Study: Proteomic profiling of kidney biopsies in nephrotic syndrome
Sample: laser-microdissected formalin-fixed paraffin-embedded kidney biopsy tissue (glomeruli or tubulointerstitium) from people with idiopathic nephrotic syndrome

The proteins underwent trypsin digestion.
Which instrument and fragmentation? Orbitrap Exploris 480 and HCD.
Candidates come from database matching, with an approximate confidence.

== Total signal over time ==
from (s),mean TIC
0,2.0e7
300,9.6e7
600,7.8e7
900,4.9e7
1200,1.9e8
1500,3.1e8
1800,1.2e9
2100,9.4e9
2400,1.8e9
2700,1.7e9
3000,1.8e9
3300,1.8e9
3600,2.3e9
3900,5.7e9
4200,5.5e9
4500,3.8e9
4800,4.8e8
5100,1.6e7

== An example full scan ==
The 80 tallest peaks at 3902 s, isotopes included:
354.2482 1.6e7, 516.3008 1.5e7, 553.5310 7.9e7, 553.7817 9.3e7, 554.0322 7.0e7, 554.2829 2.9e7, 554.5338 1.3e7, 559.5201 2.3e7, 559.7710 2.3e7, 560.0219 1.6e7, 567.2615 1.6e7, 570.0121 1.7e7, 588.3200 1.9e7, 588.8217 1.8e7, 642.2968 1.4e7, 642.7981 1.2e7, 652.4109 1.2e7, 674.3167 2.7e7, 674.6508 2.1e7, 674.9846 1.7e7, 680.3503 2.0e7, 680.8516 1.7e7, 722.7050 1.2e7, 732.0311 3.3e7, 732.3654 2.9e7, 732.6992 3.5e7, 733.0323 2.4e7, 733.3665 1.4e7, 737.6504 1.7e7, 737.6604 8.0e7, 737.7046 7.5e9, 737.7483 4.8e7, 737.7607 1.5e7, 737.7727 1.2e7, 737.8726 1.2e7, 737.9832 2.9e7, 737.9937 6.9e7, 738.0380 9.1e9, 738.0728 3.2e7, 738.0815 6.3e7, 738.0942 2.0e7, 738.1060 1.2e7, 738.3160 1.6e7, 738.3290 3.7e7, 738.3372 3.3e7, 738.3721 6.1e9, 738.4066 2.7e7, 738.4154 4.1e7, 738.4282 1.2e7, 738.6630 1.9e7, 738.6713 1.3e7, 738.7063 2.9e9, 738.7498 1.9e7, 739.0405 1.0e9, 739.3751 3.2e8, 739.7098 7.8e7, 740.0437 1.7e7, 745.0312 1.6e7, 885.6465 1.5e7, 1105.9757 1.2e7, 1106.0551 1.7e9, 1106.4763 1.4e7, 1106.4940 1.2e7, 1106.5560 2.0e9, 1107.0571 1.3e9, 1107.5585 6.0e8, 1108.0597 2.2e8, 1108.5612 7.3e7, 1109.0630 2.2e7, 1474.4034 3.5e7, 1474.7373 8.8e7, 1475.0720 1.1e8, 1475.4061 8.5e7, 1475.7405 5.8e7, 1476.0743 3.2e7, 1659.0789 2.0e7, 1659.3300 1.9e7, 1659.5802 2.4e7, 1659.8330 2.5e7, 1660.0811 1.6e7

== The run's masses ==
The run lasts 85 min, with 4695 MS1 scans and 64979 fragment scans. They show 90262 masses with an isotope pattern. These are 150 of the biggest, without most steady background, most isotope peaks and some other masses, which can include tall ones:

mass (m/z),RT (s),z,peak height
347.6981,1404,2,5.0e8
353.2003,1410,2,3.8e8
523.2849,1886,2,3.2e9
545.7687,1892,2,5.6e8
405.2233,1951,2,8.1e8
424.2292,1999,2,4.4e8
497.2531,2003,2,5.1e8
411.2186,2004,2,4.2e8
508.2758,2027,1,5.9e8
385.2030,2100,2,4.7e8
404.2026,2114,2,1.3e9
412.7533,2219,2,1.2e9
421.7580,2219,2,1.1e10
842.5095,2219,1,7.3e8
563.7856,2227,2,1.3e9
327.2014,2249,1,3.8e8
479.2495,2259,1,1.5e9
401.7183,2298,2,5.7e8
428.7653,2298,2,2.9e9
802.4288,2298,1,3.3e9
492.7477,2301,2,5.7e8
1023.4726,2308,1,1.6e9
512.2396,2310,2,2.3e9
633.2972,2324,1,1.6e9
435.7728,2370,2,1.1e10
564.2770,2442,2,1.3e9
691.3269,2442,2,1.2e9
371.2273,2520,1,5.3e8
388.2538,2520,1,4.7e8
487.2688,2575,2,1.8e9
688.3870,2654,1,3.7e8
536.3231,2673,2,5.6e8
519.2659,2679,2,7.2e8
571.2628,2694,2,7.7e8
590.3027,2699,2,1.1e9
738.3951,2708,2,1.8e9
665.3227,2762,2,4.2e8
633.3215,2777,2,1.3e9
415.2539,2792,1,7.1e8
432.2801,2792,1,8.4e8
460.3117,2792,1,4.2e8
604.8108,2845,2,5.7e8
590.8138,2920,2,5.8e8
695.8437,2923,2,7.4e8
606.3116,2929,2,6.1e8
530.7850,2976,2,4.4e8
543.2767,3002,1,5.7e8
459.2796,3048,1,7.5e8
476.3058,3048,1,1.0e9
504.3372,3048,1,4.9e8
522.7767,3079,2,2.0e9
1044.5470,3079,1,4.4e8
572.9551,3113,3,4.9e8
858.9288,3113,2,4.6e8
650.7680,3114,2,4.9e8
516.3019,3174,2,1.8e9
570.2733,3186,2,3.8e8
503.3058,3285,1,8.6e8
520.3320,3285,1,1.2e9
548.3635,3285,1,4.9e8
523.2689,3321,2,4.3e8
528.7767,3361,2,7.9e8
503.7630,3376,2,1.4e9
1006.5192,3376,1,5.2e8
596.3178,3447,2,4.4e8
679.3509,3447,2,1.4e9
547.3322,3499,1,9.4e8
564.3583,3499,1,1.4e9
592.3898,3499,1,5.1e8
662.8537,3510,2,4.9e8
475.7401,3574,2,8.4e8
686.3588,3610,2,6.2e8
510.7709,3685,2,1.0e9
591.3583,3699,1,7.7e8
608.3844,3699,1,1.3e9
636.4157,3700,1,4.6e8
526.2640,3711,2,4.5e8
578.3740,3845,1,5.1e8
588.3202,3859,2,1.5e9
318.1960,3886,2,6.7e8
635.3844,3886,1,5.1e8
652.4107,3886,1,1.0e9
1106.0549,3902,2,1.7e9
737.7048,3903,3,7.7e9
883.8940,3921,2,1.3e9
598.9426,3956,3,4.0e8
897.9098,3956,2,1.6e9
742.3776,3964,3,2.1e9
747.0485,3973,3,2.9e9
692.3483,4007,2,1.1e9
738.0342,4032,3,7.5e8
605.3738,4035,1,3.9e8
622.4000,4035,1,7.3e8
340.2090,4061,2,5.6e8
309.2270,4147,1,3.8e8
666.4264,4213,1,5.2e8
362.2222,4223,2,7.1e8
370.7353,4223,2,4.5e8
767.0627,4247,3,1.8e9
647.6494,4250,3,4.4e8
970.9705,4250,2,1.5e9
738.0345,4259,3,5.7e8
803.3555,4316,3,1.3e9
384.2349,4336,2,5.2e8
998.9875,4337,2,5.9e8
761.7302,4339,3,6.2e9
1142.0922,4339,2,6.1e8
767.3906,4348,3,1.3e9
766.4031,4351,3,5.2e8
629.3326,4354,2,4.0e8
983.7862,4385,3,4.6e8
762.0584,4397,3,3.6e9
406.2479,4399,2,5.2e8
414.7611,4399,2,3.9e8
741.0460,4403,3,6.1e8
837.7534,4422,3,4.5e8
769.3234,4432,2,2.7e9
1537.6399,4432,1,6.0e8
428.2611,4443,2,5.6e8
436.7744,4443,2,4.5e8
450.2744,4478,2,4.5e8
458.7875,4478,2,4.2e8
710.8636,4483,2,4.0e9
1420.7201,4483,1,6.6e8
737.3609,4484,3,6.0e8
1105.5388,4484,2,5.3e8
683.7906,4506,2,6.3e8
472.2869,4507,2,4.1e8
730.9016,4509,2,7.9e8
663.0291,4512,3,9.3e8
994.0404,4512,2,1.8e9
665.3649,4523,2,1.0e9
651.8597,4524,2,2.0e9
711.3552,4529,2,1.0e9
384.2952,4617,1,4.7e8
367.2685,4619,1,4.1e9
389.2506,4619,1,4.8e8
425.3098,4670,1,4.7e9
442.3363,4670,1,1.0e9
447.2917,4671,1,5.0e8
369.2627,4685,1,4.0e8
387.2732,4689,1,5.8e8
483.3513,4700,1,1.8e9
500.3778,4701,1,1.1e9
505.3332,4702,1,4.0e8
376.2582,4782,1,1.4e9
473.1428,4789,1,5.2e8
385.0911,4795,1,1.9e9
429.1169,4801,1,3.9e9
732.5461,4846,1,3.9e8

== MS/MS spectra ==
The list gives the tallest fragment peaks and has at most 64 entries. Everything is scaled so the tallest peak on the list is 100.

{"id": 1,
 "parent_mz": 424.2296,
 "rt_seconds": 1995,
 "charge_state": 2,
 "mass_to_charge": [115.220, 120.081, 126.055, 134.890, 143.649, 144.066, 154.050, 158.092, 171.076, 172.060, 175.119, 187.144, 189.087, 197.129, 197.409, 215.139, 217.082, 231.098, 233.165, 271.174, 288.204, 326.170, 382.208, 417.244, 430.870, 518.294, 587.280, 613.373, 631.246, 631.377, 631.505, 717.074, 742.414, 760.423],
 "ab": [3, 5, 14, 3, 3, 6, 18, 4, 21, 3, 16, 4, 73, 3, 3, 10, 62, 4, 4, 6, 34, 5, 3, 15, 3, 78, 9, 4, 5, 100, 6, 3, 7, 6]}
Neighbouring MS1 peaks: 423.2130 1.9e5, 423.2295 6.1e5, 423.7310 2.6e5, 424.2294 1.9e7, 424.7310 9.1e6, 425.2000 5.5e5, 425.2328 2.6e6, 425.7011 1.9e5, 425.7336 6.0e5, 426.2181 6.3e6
Leading candidate: SEITELR (prob. 98%)
Annotated peaks: 631.377 (y5); 518.294 (y4); 189.087 (a2); 217.082 (b2); 288.204 (y2); 175.119 (y1); 417.244 (y3); 215.139 (int. IT); 742.414 (y6-H2O); 760.423 (y6); 271.174 (y2-NH3); 231.098 (int. TE); 158.092 (y1-NH3); 187.144 (int. IT-CO); 613.373 (y5-H2O); 197.129 (int. IT-H2O)

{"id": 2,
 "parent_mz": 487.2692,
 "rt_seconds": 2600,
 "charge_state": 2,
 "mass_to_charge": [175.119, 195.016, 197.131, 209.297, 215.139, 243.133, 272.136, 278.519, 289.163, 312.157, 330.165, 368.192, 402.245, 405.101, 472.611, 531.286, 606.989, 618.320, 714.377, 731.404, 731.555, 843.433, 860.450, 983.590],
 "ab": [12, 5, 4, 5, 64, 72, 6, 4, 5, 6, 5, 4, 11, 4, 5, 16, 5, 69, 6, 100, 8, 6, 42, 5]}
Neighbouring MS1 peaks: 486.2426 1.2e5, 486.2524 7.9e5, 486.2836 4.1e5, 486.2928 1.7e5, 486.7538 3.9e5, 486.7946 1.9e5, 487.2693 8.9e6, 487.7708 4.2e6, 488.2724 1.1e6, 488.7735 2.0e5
Leading candidate: IEISELNR (prob. 99%)
Annotated peaks: 731.404 (y6); 243.133 (b2); 618.320 (y5); 215.139 (a2); 860.450 (y7); 531.286 (y4); 175.119 (y1); 402.245 (y3); 272.136 (y2-NH3); 714.377 (y6-NH3); 312.157 (int. EIS-H2O); 289.163 (y2); 330.165 (int. EIS)

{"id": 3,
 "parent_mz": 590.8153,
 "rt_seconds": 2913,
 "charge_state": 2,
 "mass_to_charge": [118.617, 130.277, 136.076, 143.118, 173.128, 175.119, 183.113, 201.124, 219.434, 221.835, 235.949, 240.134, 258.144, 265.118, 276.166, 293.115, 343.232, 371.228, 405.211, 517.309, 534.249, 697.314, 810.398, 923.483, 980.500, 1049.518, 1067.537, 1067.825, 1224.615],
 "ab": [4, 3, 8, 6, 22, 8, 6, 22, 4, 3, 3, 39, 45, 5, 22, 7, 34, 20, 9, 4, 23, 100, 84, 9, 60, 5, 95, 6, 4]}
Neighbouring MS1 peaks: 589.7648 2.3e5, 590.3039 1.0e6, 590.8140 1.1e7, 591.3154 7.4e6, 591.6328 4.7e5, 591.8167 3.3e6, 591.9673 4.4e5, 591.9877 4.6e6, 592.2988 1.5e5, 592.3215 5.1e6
Leading candidate: ISGLIYEETR (prob. 99%)
Annotated peaks: 697.314 (y5); 1067.537 (y9); 810.398 (y6); 980.500 (y8); 258.144 (b3); 240.134 (b3-H2O); 343.232 (a4); 534.249 (y4); 201.124 (b2); 276.166 (y2); 173.128 (a2); 371.228 (b4); 923.483 (y7); 405.211 (y3); 136.076 (Y immonium); 175.119 (y1); 293.115 (int. YE); 183.113 (b2-H2O); 265.118 (int. YE-CO); 1049.518 (y9-H2O)

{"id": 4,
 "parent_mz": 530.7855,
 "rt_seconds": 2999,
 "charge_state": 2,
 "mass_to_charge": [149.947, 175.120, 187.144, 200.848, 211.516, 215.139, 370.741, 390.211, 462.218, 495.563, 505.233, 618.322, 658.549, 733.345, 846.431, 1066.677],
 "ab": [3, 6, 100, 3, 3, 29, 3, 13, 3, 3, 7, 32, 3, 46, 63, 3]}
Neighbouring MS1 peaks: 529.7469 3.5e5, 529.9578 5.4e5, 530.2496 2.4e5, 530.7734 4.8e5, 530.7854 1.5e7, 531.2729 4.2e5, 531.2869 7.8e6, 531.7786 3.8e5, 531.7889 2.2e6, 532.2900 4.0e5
Leading candidate: TLLDIDNTR (prob. 99%)
Annotated peaks: 187.144 (a2); 846.431 (y7); 733.345 (y6); 618.322 (y5); 215.139 (b2); 390.211 (y3); 505.233 (y4); 175.120 (y1)

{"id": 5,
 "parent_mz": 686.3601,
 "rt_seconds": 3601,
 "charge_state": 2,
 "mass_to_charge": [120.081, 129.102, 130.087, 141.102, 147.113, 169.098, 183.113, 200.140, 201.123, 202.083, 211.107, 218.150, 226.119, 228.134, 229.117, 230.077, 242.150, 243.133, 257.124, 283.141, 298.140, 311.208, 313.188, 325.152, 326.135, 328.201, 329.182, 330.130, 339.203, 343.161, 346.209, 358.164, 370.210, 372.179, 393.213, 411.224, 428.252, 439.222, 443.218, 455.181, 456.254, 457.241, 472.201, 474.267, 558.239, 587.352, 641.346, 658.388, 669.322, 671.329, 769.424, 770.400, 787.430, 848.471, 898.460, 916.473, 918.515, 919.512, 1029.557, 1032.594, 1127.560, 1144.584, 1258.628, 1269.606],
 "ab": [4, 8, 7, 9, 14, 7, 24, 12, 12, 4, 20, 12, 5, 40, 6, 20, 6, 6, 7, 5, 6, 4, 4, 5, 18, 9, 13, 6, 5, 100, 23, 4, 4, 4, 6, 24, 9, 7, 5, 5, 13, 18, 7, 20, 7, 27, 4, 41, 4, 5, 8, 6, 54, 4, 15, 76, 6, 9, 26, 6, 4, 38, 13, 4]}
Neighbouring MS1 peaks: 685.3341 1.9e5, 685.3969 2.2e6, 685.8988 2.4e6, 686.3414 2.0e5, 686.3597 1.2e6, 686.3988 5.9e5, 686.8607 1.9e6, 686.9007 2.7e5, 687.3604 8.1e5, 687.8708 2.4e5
Leading candidate: LNDLEEALQQAK (prob. 99%)
Annotated peaks: 343.161 (b3); 916.473 (y8); 787.430 (y7); 658.388 (y6); 228.134 (b2); 1144.584 (y10); 587.352 (y5); 1029.557 (y9); 346.209 (y3); 211.107 (b2-NH3); 474.267 (y4); 230.077 (int. ND); 457.241 (y4-NH3); 326.135 (b3-NH3); 898.460 (b8); 147.113 (y1); 329.182 (y3-NH3); 456.254 (y4-H2O); 1258.628 (y11); 200.140 (a2); 218.150 (y2); 201.123 (y2-NH3); 328.201 (y3-H2O); 129.102 (y1-H2O); 769.424 (y7-H2O); 130.087 (y1-NH3); 472.201 (int. NDLE); 257.124 (int. QQ); 439.222 (b4-NH3); 243.133 (int. LE); 330.130 (int. EEA); 242.150 (int. LQ); 770.400 (y7-NH3); 229.117 (int. DL); 325.152 (b3-H2O); 313.188 (int. ALQ); 202.083 (int. ND-CO); 370.210 (int. LQQ); 1127.560 (y10-NH3); 358.164 (int. DLE); 372.179 (int. LEE)

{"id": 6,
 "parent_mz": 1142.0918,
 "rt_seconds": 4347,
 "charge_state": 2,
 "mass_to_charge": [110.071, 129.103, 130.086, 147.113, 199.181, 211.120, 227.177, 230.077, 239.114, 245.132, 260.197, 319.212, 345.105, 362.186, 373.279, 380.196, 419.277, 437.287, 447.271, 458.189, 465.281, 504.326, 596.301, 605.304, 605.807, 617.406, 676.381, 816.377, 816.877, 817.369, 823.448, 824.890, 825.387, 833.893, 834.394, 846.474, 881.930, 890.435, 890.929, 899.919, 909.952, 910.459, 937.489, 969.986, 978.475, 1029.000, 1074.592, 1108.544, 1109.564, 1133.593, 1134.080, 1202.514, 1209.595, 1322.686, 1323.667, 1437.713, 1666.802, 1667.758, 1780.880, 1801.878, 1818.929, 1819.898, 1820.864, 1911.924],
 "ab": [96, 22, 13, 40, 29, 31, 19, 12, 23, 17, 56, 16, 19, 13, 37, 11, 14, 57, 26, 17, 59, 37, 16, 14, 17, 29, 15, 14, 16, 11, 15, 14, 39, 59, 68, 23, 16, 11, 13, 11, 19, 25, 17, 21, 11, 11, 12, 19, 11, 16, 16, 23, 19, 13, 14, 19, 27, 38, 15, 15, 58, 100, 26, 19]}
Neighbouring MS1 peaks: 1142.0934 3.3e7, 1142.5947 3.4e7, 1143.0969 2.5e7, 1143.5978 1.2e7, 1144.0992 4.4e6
Leading candidate: IITHPNFNGNTLDNDIMLIK (prob. 99%)
Annotated peaks: 110.071 (H immonium); 834.394 (b15(2+) 13C); 833.893 (b15(2+)); 465.281 (b4); 1818.929 (y16); 437.287 (a4); 260.197 (y2); 147.113 (y1); 825.387 (b15-NH3(2+)); 373.279 (y3); 504.326 (y4); 211.120 (int. TH-CO); 199.181 (a2); 617.406 (y5); 1666.802 (b15); 447.271 (b4-H2O); 910.459 (y16(2+) 13C); 239.114 (int. TH); 846.474 (y7); 129.103 (y1-H2O); 969.986 (y17-NH3(2+)); 909.952 (y16(2+)); 1209.595 (b11); 227.177 (b2); 1437.713 (b13); 345.105 (int. DND); 1108.544 (b10); 605.807 (b11(2+) 13C); 458.189 (int. LDND); 245.132 (int. IM); 937.489 (b8); 881.930 (b16-NH3(2+)); 1133.593 (precursor-NH3(2+)); 596.301 (b11-H2O(2+)); 676.381 (b6); 1801.878 (y16-NH3); 823.448 (b7); 605.304 (b11(2+)); 824.890 (b15-H2O(2+)); 890.929 (b16(2+) 13C); 1322.686 (b12); 130.086 (y1-NH3); 1074.592 (y9); 230.077 (int. DN); 1029.000 (y18(2+)); 978.475 (y17(2+)); 890.435 (b16(2+))

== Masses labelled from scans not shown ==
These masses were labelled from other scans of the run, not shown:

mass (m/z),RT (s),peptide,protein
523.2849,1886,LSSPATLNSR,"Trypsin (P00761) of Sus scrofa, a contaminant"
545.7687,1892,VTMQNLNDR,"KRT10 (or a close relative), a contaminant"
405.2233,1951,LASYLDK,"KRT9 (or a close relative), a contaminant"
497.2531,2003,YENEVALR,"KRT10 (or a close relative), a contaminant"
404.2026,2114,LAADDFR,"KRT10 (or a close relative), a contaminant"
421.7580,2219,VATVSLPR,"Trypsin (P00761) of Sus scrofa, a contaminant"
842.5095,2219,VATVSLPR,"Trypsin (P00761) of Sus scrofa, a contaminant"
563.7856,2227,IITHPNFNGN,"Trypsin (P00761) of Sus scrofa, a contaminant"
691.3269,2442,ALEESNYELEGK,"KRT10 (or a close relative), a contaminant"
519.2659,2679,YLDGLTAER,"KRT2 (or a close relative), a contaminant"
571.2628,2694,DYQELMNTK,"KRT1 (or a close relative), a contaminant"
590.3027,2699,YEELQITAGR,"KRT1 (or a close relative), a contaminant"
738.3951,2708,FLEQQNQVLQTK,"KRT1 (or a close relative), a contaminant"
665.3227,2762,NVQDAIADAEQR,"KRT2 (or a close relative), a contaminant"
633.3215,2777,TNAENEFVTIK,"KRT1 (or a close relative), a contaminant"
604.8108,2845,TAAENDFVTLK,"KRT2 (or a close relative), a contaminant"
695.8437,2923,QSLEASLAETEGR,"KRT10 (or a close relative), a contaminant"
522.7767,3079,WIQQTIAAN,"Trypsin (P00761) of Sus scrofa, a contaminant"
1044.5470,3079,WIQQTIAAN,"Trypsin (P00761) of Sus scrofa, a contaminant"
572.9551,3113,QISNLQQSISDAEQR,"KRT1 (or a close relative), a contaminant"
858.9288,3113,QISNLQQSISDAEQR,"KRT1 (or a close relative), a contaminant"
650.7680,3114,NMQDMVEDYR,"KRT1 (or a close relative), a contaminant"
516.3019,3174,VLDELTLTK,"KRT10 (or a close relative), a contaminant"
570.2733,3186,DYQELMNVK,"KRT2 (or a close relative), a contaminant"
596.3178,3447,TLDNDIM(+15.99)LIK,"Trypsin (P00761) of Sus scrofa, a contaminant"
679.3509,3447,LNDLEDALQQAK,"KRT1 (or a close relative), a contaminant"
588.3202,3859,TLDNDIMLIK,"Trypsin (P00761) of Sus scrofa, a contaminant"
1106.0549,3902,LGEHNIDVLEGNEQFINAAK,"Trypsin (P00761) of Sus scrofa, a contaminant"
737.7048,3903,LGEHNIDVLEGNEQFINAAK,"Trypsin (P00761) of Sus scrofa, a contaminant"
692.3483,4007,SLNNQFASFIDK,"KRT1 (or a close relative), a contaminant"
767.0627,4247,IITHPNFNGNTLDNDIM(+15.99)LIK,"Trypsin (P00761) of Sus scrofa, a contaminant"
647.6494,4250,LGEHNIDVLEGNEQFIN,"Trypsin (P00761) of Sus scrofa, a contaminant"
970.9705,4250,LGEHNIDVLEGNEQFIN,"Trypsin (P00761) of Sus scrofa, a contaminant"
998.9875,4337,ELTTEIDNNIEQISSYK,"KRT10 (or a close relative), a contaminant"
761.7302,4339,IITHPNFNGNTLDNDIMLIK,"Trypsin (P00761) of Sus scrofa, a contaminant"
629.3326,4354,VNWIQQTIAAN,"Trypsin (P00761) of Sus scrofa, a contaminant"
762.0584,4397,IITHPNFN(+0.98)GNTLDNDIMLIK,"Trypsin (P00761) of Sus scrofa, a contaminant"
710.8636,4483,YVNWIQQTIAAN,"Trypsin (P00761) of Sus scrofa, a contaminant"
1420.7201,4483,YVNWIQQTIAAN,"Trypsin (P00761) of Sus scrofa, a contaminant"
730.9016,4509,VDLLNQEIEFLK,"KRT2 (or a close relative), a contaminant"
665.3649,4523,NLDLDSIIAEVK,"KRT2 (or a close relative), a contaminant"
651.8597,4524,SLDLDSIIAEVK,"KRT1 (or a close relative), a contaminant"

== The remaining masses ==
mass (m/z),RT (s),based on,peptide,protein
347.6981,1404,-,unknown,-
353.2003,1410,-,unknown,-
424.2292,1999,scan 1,SEITELR,"KRT10 (or a close relative), a contaminant"
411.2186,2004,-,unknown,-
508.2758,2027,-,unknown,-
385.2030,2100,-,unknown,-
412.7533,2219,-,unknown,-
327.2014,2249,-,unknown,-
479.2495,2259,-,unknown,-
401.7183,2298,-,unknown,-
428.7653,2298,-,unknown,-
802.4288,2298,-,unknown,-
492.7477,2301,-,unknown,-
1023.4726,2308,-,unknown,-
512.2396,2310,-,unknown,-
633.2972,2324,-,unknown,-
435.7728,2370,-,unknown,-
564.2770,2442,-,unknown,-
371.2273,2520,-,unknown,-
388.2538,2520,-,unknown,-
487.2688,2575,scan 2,IEISELNR,"KRT1 (or a close relative), a contaminant"
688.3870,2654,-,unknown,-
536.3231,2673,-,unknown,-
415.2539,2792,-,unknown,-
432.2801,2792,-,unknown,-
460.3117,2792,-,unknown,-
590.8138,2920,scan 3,ISGLIYEETR,H4C1
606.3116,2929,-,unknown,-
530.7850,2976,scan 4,TLLDIDNTR,"KRT9 (or a close relative), a contaminant"
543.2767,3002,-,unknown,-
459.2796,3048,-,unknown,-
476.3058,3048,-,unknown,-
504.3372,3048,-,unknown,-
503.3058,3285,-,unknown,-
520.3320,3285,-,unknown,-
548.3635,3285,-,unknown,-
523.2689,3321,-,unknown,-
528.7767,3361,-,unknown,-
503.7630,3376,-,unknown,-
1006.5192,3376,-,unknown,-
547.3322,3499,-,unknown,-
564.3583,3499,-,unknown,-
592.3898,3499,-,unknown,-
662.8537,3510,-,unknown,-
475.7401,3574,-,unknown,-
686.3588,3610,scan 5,LNDLEEALQQAK,"KRT2 (or a close relative), a contaminant"
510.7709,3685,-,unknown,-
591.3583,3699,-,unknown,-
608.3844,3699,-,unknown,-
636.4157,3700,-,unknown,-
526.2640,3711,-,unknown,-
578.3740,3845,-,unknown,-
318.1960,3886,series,"probably an ethoxylated polymer, in a series 44.026 Da apart in neutral mass",-
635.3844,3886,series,"probably an ethoxylated polymer, in a series 44.026 Da apart in neutral mass",-
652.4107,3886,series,"probably an ethoxylated polymer, in a series 44.026 Da apart in neutral mass",-
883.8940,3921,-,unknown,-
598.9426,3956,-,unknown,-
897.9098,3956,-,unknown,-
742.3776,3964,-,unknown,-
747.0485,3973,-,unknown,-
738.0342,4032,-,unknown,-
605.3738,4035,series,"probably an ethoxylated polymer, in a series 44.026 Da apart in neutral mass",-
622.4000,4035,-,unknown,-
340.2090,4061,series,"probably an ethoxylated polymer, in a series 44.026 Da apart in neutral mass",-
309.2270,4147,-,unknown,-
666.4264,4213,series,"probably an ethoxylated polymer, in a series 44.026 Da apart in neutral mass",-
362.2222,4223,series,"probably an ethoxylated polymer, in a series 44.026 Da apart in neutral mass",-
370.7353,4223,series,"probably an ethoxylated polymer, in a series 44.026 Da apart in neutral mass",-
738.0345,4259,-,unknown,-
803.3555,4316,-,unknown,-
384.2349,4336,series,"probably an ethoxylated polymer, in a series 44.026 Da apart in neutral mass",-
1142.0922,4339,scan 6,IITHPNFNGNTLDNDIMLIK,"Trypsin (P00761) of Sus scrofa, a contaminant"
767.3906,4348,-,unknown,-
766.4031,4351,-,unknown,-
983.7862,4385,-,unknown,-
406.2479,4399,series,"probably an ethoxylated polymer, in a series 44.026 Da apart in neutral mass",-
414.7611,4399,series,"probably an ethoxylated polymer, in a series 44.026 Da apart in neutral mass",-
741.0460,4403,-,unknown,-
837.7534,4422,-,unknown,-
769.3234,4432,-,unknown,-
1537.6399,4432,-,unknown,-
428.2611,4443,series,"probably an ethoxylated polymer, in a series 44.026 Da apart in neutral mass",-
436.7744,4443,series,"probably an ethoxylated polymer, in a series 44.026 Da apart in neutral mass",-
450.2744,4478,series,"probably an ethoxylated polymer, in a series 44.026 Da apart in neutral mass",-
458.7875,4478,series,"probably an ethoxylated polymer, in a series 44.026 Da apart in neutral mass",-
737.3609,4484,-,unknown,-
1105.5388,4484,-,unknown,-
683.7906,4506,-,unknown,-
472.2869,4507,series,"probably an ethoxylated polymer, in a series 44.026 Da apart in neutral mass",-
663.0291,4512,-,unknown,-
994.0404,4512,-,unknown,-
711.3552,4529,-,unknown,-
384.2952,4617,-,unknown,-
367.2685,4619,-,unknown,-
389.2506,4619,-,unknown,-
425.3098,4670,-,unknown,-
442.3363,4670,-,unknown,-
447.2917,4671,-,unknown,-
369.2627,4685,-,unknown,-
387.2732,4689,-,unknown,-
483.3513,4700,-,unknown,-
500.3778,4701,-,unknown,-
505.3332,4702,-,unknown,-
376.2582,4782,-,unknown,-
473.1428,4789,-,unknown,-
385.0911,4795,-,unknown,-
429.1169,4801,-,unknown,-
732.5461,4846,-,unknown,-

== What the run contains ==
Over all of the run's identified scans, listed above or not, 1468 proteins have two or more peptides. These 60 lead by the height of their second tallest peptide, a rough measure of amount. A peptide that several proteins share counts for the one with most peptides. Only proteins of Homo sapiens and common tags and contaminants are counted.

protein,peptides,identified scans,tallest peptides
"Trypsin (P00761, Sus scrofa), a common contaminant",62,646,1.1e10 7.7e9 6.2e9
"Keratin, type II cytoskeletal 1 (KRT1, P04264), a common contaminant",103,407,2.0e9 1.8e9 1.8e9
"Keratin, type I cytoskeletal 10 (KRT10, P13645), a common contaminant",84,287,1.8e9 1.3e9 1.2e9
"Keratin, type II cytoskeletal 2 epidermal (KRT2, P35908), a common contaminant",72,280,1.0e9 7.9e8 7.2e8
"Keratin, type I cytoskeletal 9 (KRT9, P35527), a common contaminant",64,218,8.1e8 4.4e8 3.7e8
"Histone H4 (H4C1, P62805)",12,28,5.8e8 2.3e8 4.0e7
"Albumin (ALB, P02768)",80,153,1.8e8 1.6e8 8.9e7
"Actin, cytoplasmic 2 (ACTG1, P63261)",44,138,2.0e8 1.6e8 1.2e8
"Hemoglobin subunit beta (HBB, P68871)",21,47,2.9e8 1.6e8 1.3e8
"Glyceraldehyde-3-phosphate dehydrogenase (GAPDH, P04406)",32,69,1.2e8 1.1e8 7.0e7
"Histone H3.3 (H3-3A, P84243) (or a close relative)",10,26,2.1e8 1.1e8 7.0e7
"ATP synthase F(1) complex subunit alpha, mitochondrial (ATP5F1A, P25705)",40,77,1.2e8 1.0e8 8.0e7
"Keratin, type II cytoskeletal 5 (KRT5, P13647), a common contaminant",28,49,1.2e8 1.0e8 6.7e7
"Hemoglobin subunit alpha (HBA1, P69905)",19,36,1.8e8 1.0e8 4.3e7
"Ferritin light chain (FTL, P02792)",15,21,1.3e8 9.7e7 5.6e7
"Keratin, type I cytoskeletal 14 (KRT14, P02533), a common contaminant",38,93,2.4e8 8.7e7 7.1e7
"ATP synthase F(1) complex subunit beta, mitochondrial (ATP5F1B, P06576)",38,90,8.9e7 8.7e7 6.9e7
"Keratin, type II cytoskeletal 6A (KRT6A, P02538), a common contaminant",27,44,1.2e8 8.4e7 7.7e7
"Histone H2A type 1-D (H2AC7, P20671) (or a close relative)",8,15,4.8e8 8.1e7 5.3e7
"Glycine amidinotransferase, mitochondrial (GATM, P50440)",46,107,8.8e7 7.4e7 4.7e7
"Fructose-bisphosphate aldolase B (ALDOB, P05062)",39,79,7.9e7 7.2e7 6.2e7
"Guanidino acid hydrolase, mitochondrial (AGMAT, Q9BSE5)",17,32,6.8e7 6.5e7 5.6e7
"Glutathione peroxidase 3 (GPX3, P22352)",9,22,9.0e7 6.5e7 1.1e7
"Betaine--homocysteine S-methyltransferase 1 (BHMT, Q93088)",28,54,6.2e7 5.5e7 4.4e7
"Keratin, type II cuticular Hb5 (KRT85, P78386), a common contaminant",29,42,6.3e7 5.2e7 3.1e7
"Methylmalonate-semialdehyde/malonate-semialdehyde dehydrogenase [acylating], mitochondrial (ALDH6A1, Q02252)",40,69,5.5e7 5.0e7 4.6e7
"Phosphoenolpyruvate carboxykinase [GTP], mitochondrial (PCK2, Q16822)",48,84,6.2e7 4.8e7 4.8e7
"Tubulin alpha-1B chain (TUBA1B, P68363) (or a close relative)",32,49,6.7e7 4.8e7 4.0e7
"L-lactate dehydrogenase B chain (LDHB, P07195)",23,38,4.8e7 4.7e7 3.3e7
"Alpha-enolase (ENO1, P06733)",29,48,6.4e7 4.6e7 2.9e7
"Alpha-1-antichymotrypsin (SERPINA3, P01011)",14,25,6.2e7 4.6e7 2.3e7
"Aminoacylase-1 (ACY1, Q03154)",29,53,6.9e7 4.3e7 2.8e7
"3-ketoacyl-CoA thiolase, mitochondrial (ACAA2, P42765)",29,45,4.4e7 4.3e7 3.1e7
"Argininosuccinate synthase (ASS1, P00966)",36,54,8.6e7 4.2e7 2.3e7
"Collagen alpha-1(IV) chain (COL4A1, P02462)",20,37,4.2e7 4.1e7 3.4e7
"Ubiquitin-ribosomal protein eL40 fusion protein (UBA52, P62987) (or a close relative)",8,20,4.7e7 4.1e7 2.3e7
"Alpha-1-antitrypsin (SERPINA1, P01009)",44,87,6.5e7 4.0e7 3.6e7
"Glutathione S-transferase A1 (GSTA1, P08263)",18,42,5.1e7 3.9e7 2.4e7
"Thioredoxin-dependent peroxide reductase, mitochondrial (PRDX3, P30048)",18,28,5.9e7 3.8e7 2.2e7
"Peroxiredoxin-1 (PRDX1, Q06830)",15,35,9.9e7 3.7e7 2.1e7
"Thioredoxin (TXN, P10599)",6,10,6.9e7 3.7e7 1.4e7
"Acetyl-CoA acetyltransferase, mitochondrial (ACAT1, P24752)",30,48,3.9e7 3.6e7 3.0e7
"Sodium/potassium-transporting ATPase subunit alpha-1 (ATP1A1, P05023)",48,88,4.1e7 3.5e7 3.4e7
"Tubulin beta-4B chain (TUBB4B, P68371)",31,62,3.6e7 3.5e7 3.3e7
"Histone H1.4 (H1-4, P10412)",8,17,4.2e7 3.5e7 2.4e7
"Isocitrate dehydrogenase [NADP], mitochondrial (IDH2, P48735)",27,52,3.9e7 3.4e7 2.5e7
"L-xylulose reductase (DCXR, Q7Z4W1)",15,25,3.9e7 3.2e7 2.2e7
"60 kDa heat shock protein, mitochondrial (HSPD1, P10809)",31,63,5.3e7 3.0e7 2.8e7
"Heat shock protein beta-1 (HSPB1, P04792)",18,33,4.1e7 3.0e7 2.6e7
"Aminopeptidase N (ANPEP, P15144)",44,65,3.8e7 2.9e7 2.8e7
"Keratin, type II cuticular Hb6 (KRT86, O43790), a common contaminant",15,27,3.1e7 2.9e7 2.1e7
"Glutamate dehydrogenase 1, mitochondrial (GLUD1, P00367)",39,61,3.8e7 2.8e7 1.6e7
"Elongation factor 1-alpha 1 (EEF1A1, P68104) (or a close relative)",19,32,5.2e7 2.8e7 2.0e7
"Immunoglobulin heavy constant gamma 2 (IGHG2, P01859)",7,9,2.9e7 2.8e7 4.4e6
"Keratin, type I cuticular Ha1 (KRT31, Q15323), a common contaminant",29,50,3.9e7 2.7e7 2.5e7
"Histone H2B type 1-D (H2BC5, P58876) (or a close relative)",15,29,3.5e8 2.7e7 2.3e7
"Collagen alpha-1(I) chain (COL1A1, P02452)",28,83,5.9e7 2.6e7 2.5e7
"Acyl-coenzyme A synthetase ACSM2B, mitochondrial (ACSM2B, Q68CK6)",40,78,3.6e7 2.6e7 1.6e7
"Keratin, type II cytoskeletal 8 (KRT8, P05787)",21,39,2.9e7 2.6e7 2.6e7
"Peptidyl-prolyl cis-trans isomerase A (PPIA, P62937)",17,31,5.5e7 2.6e7 1.9e7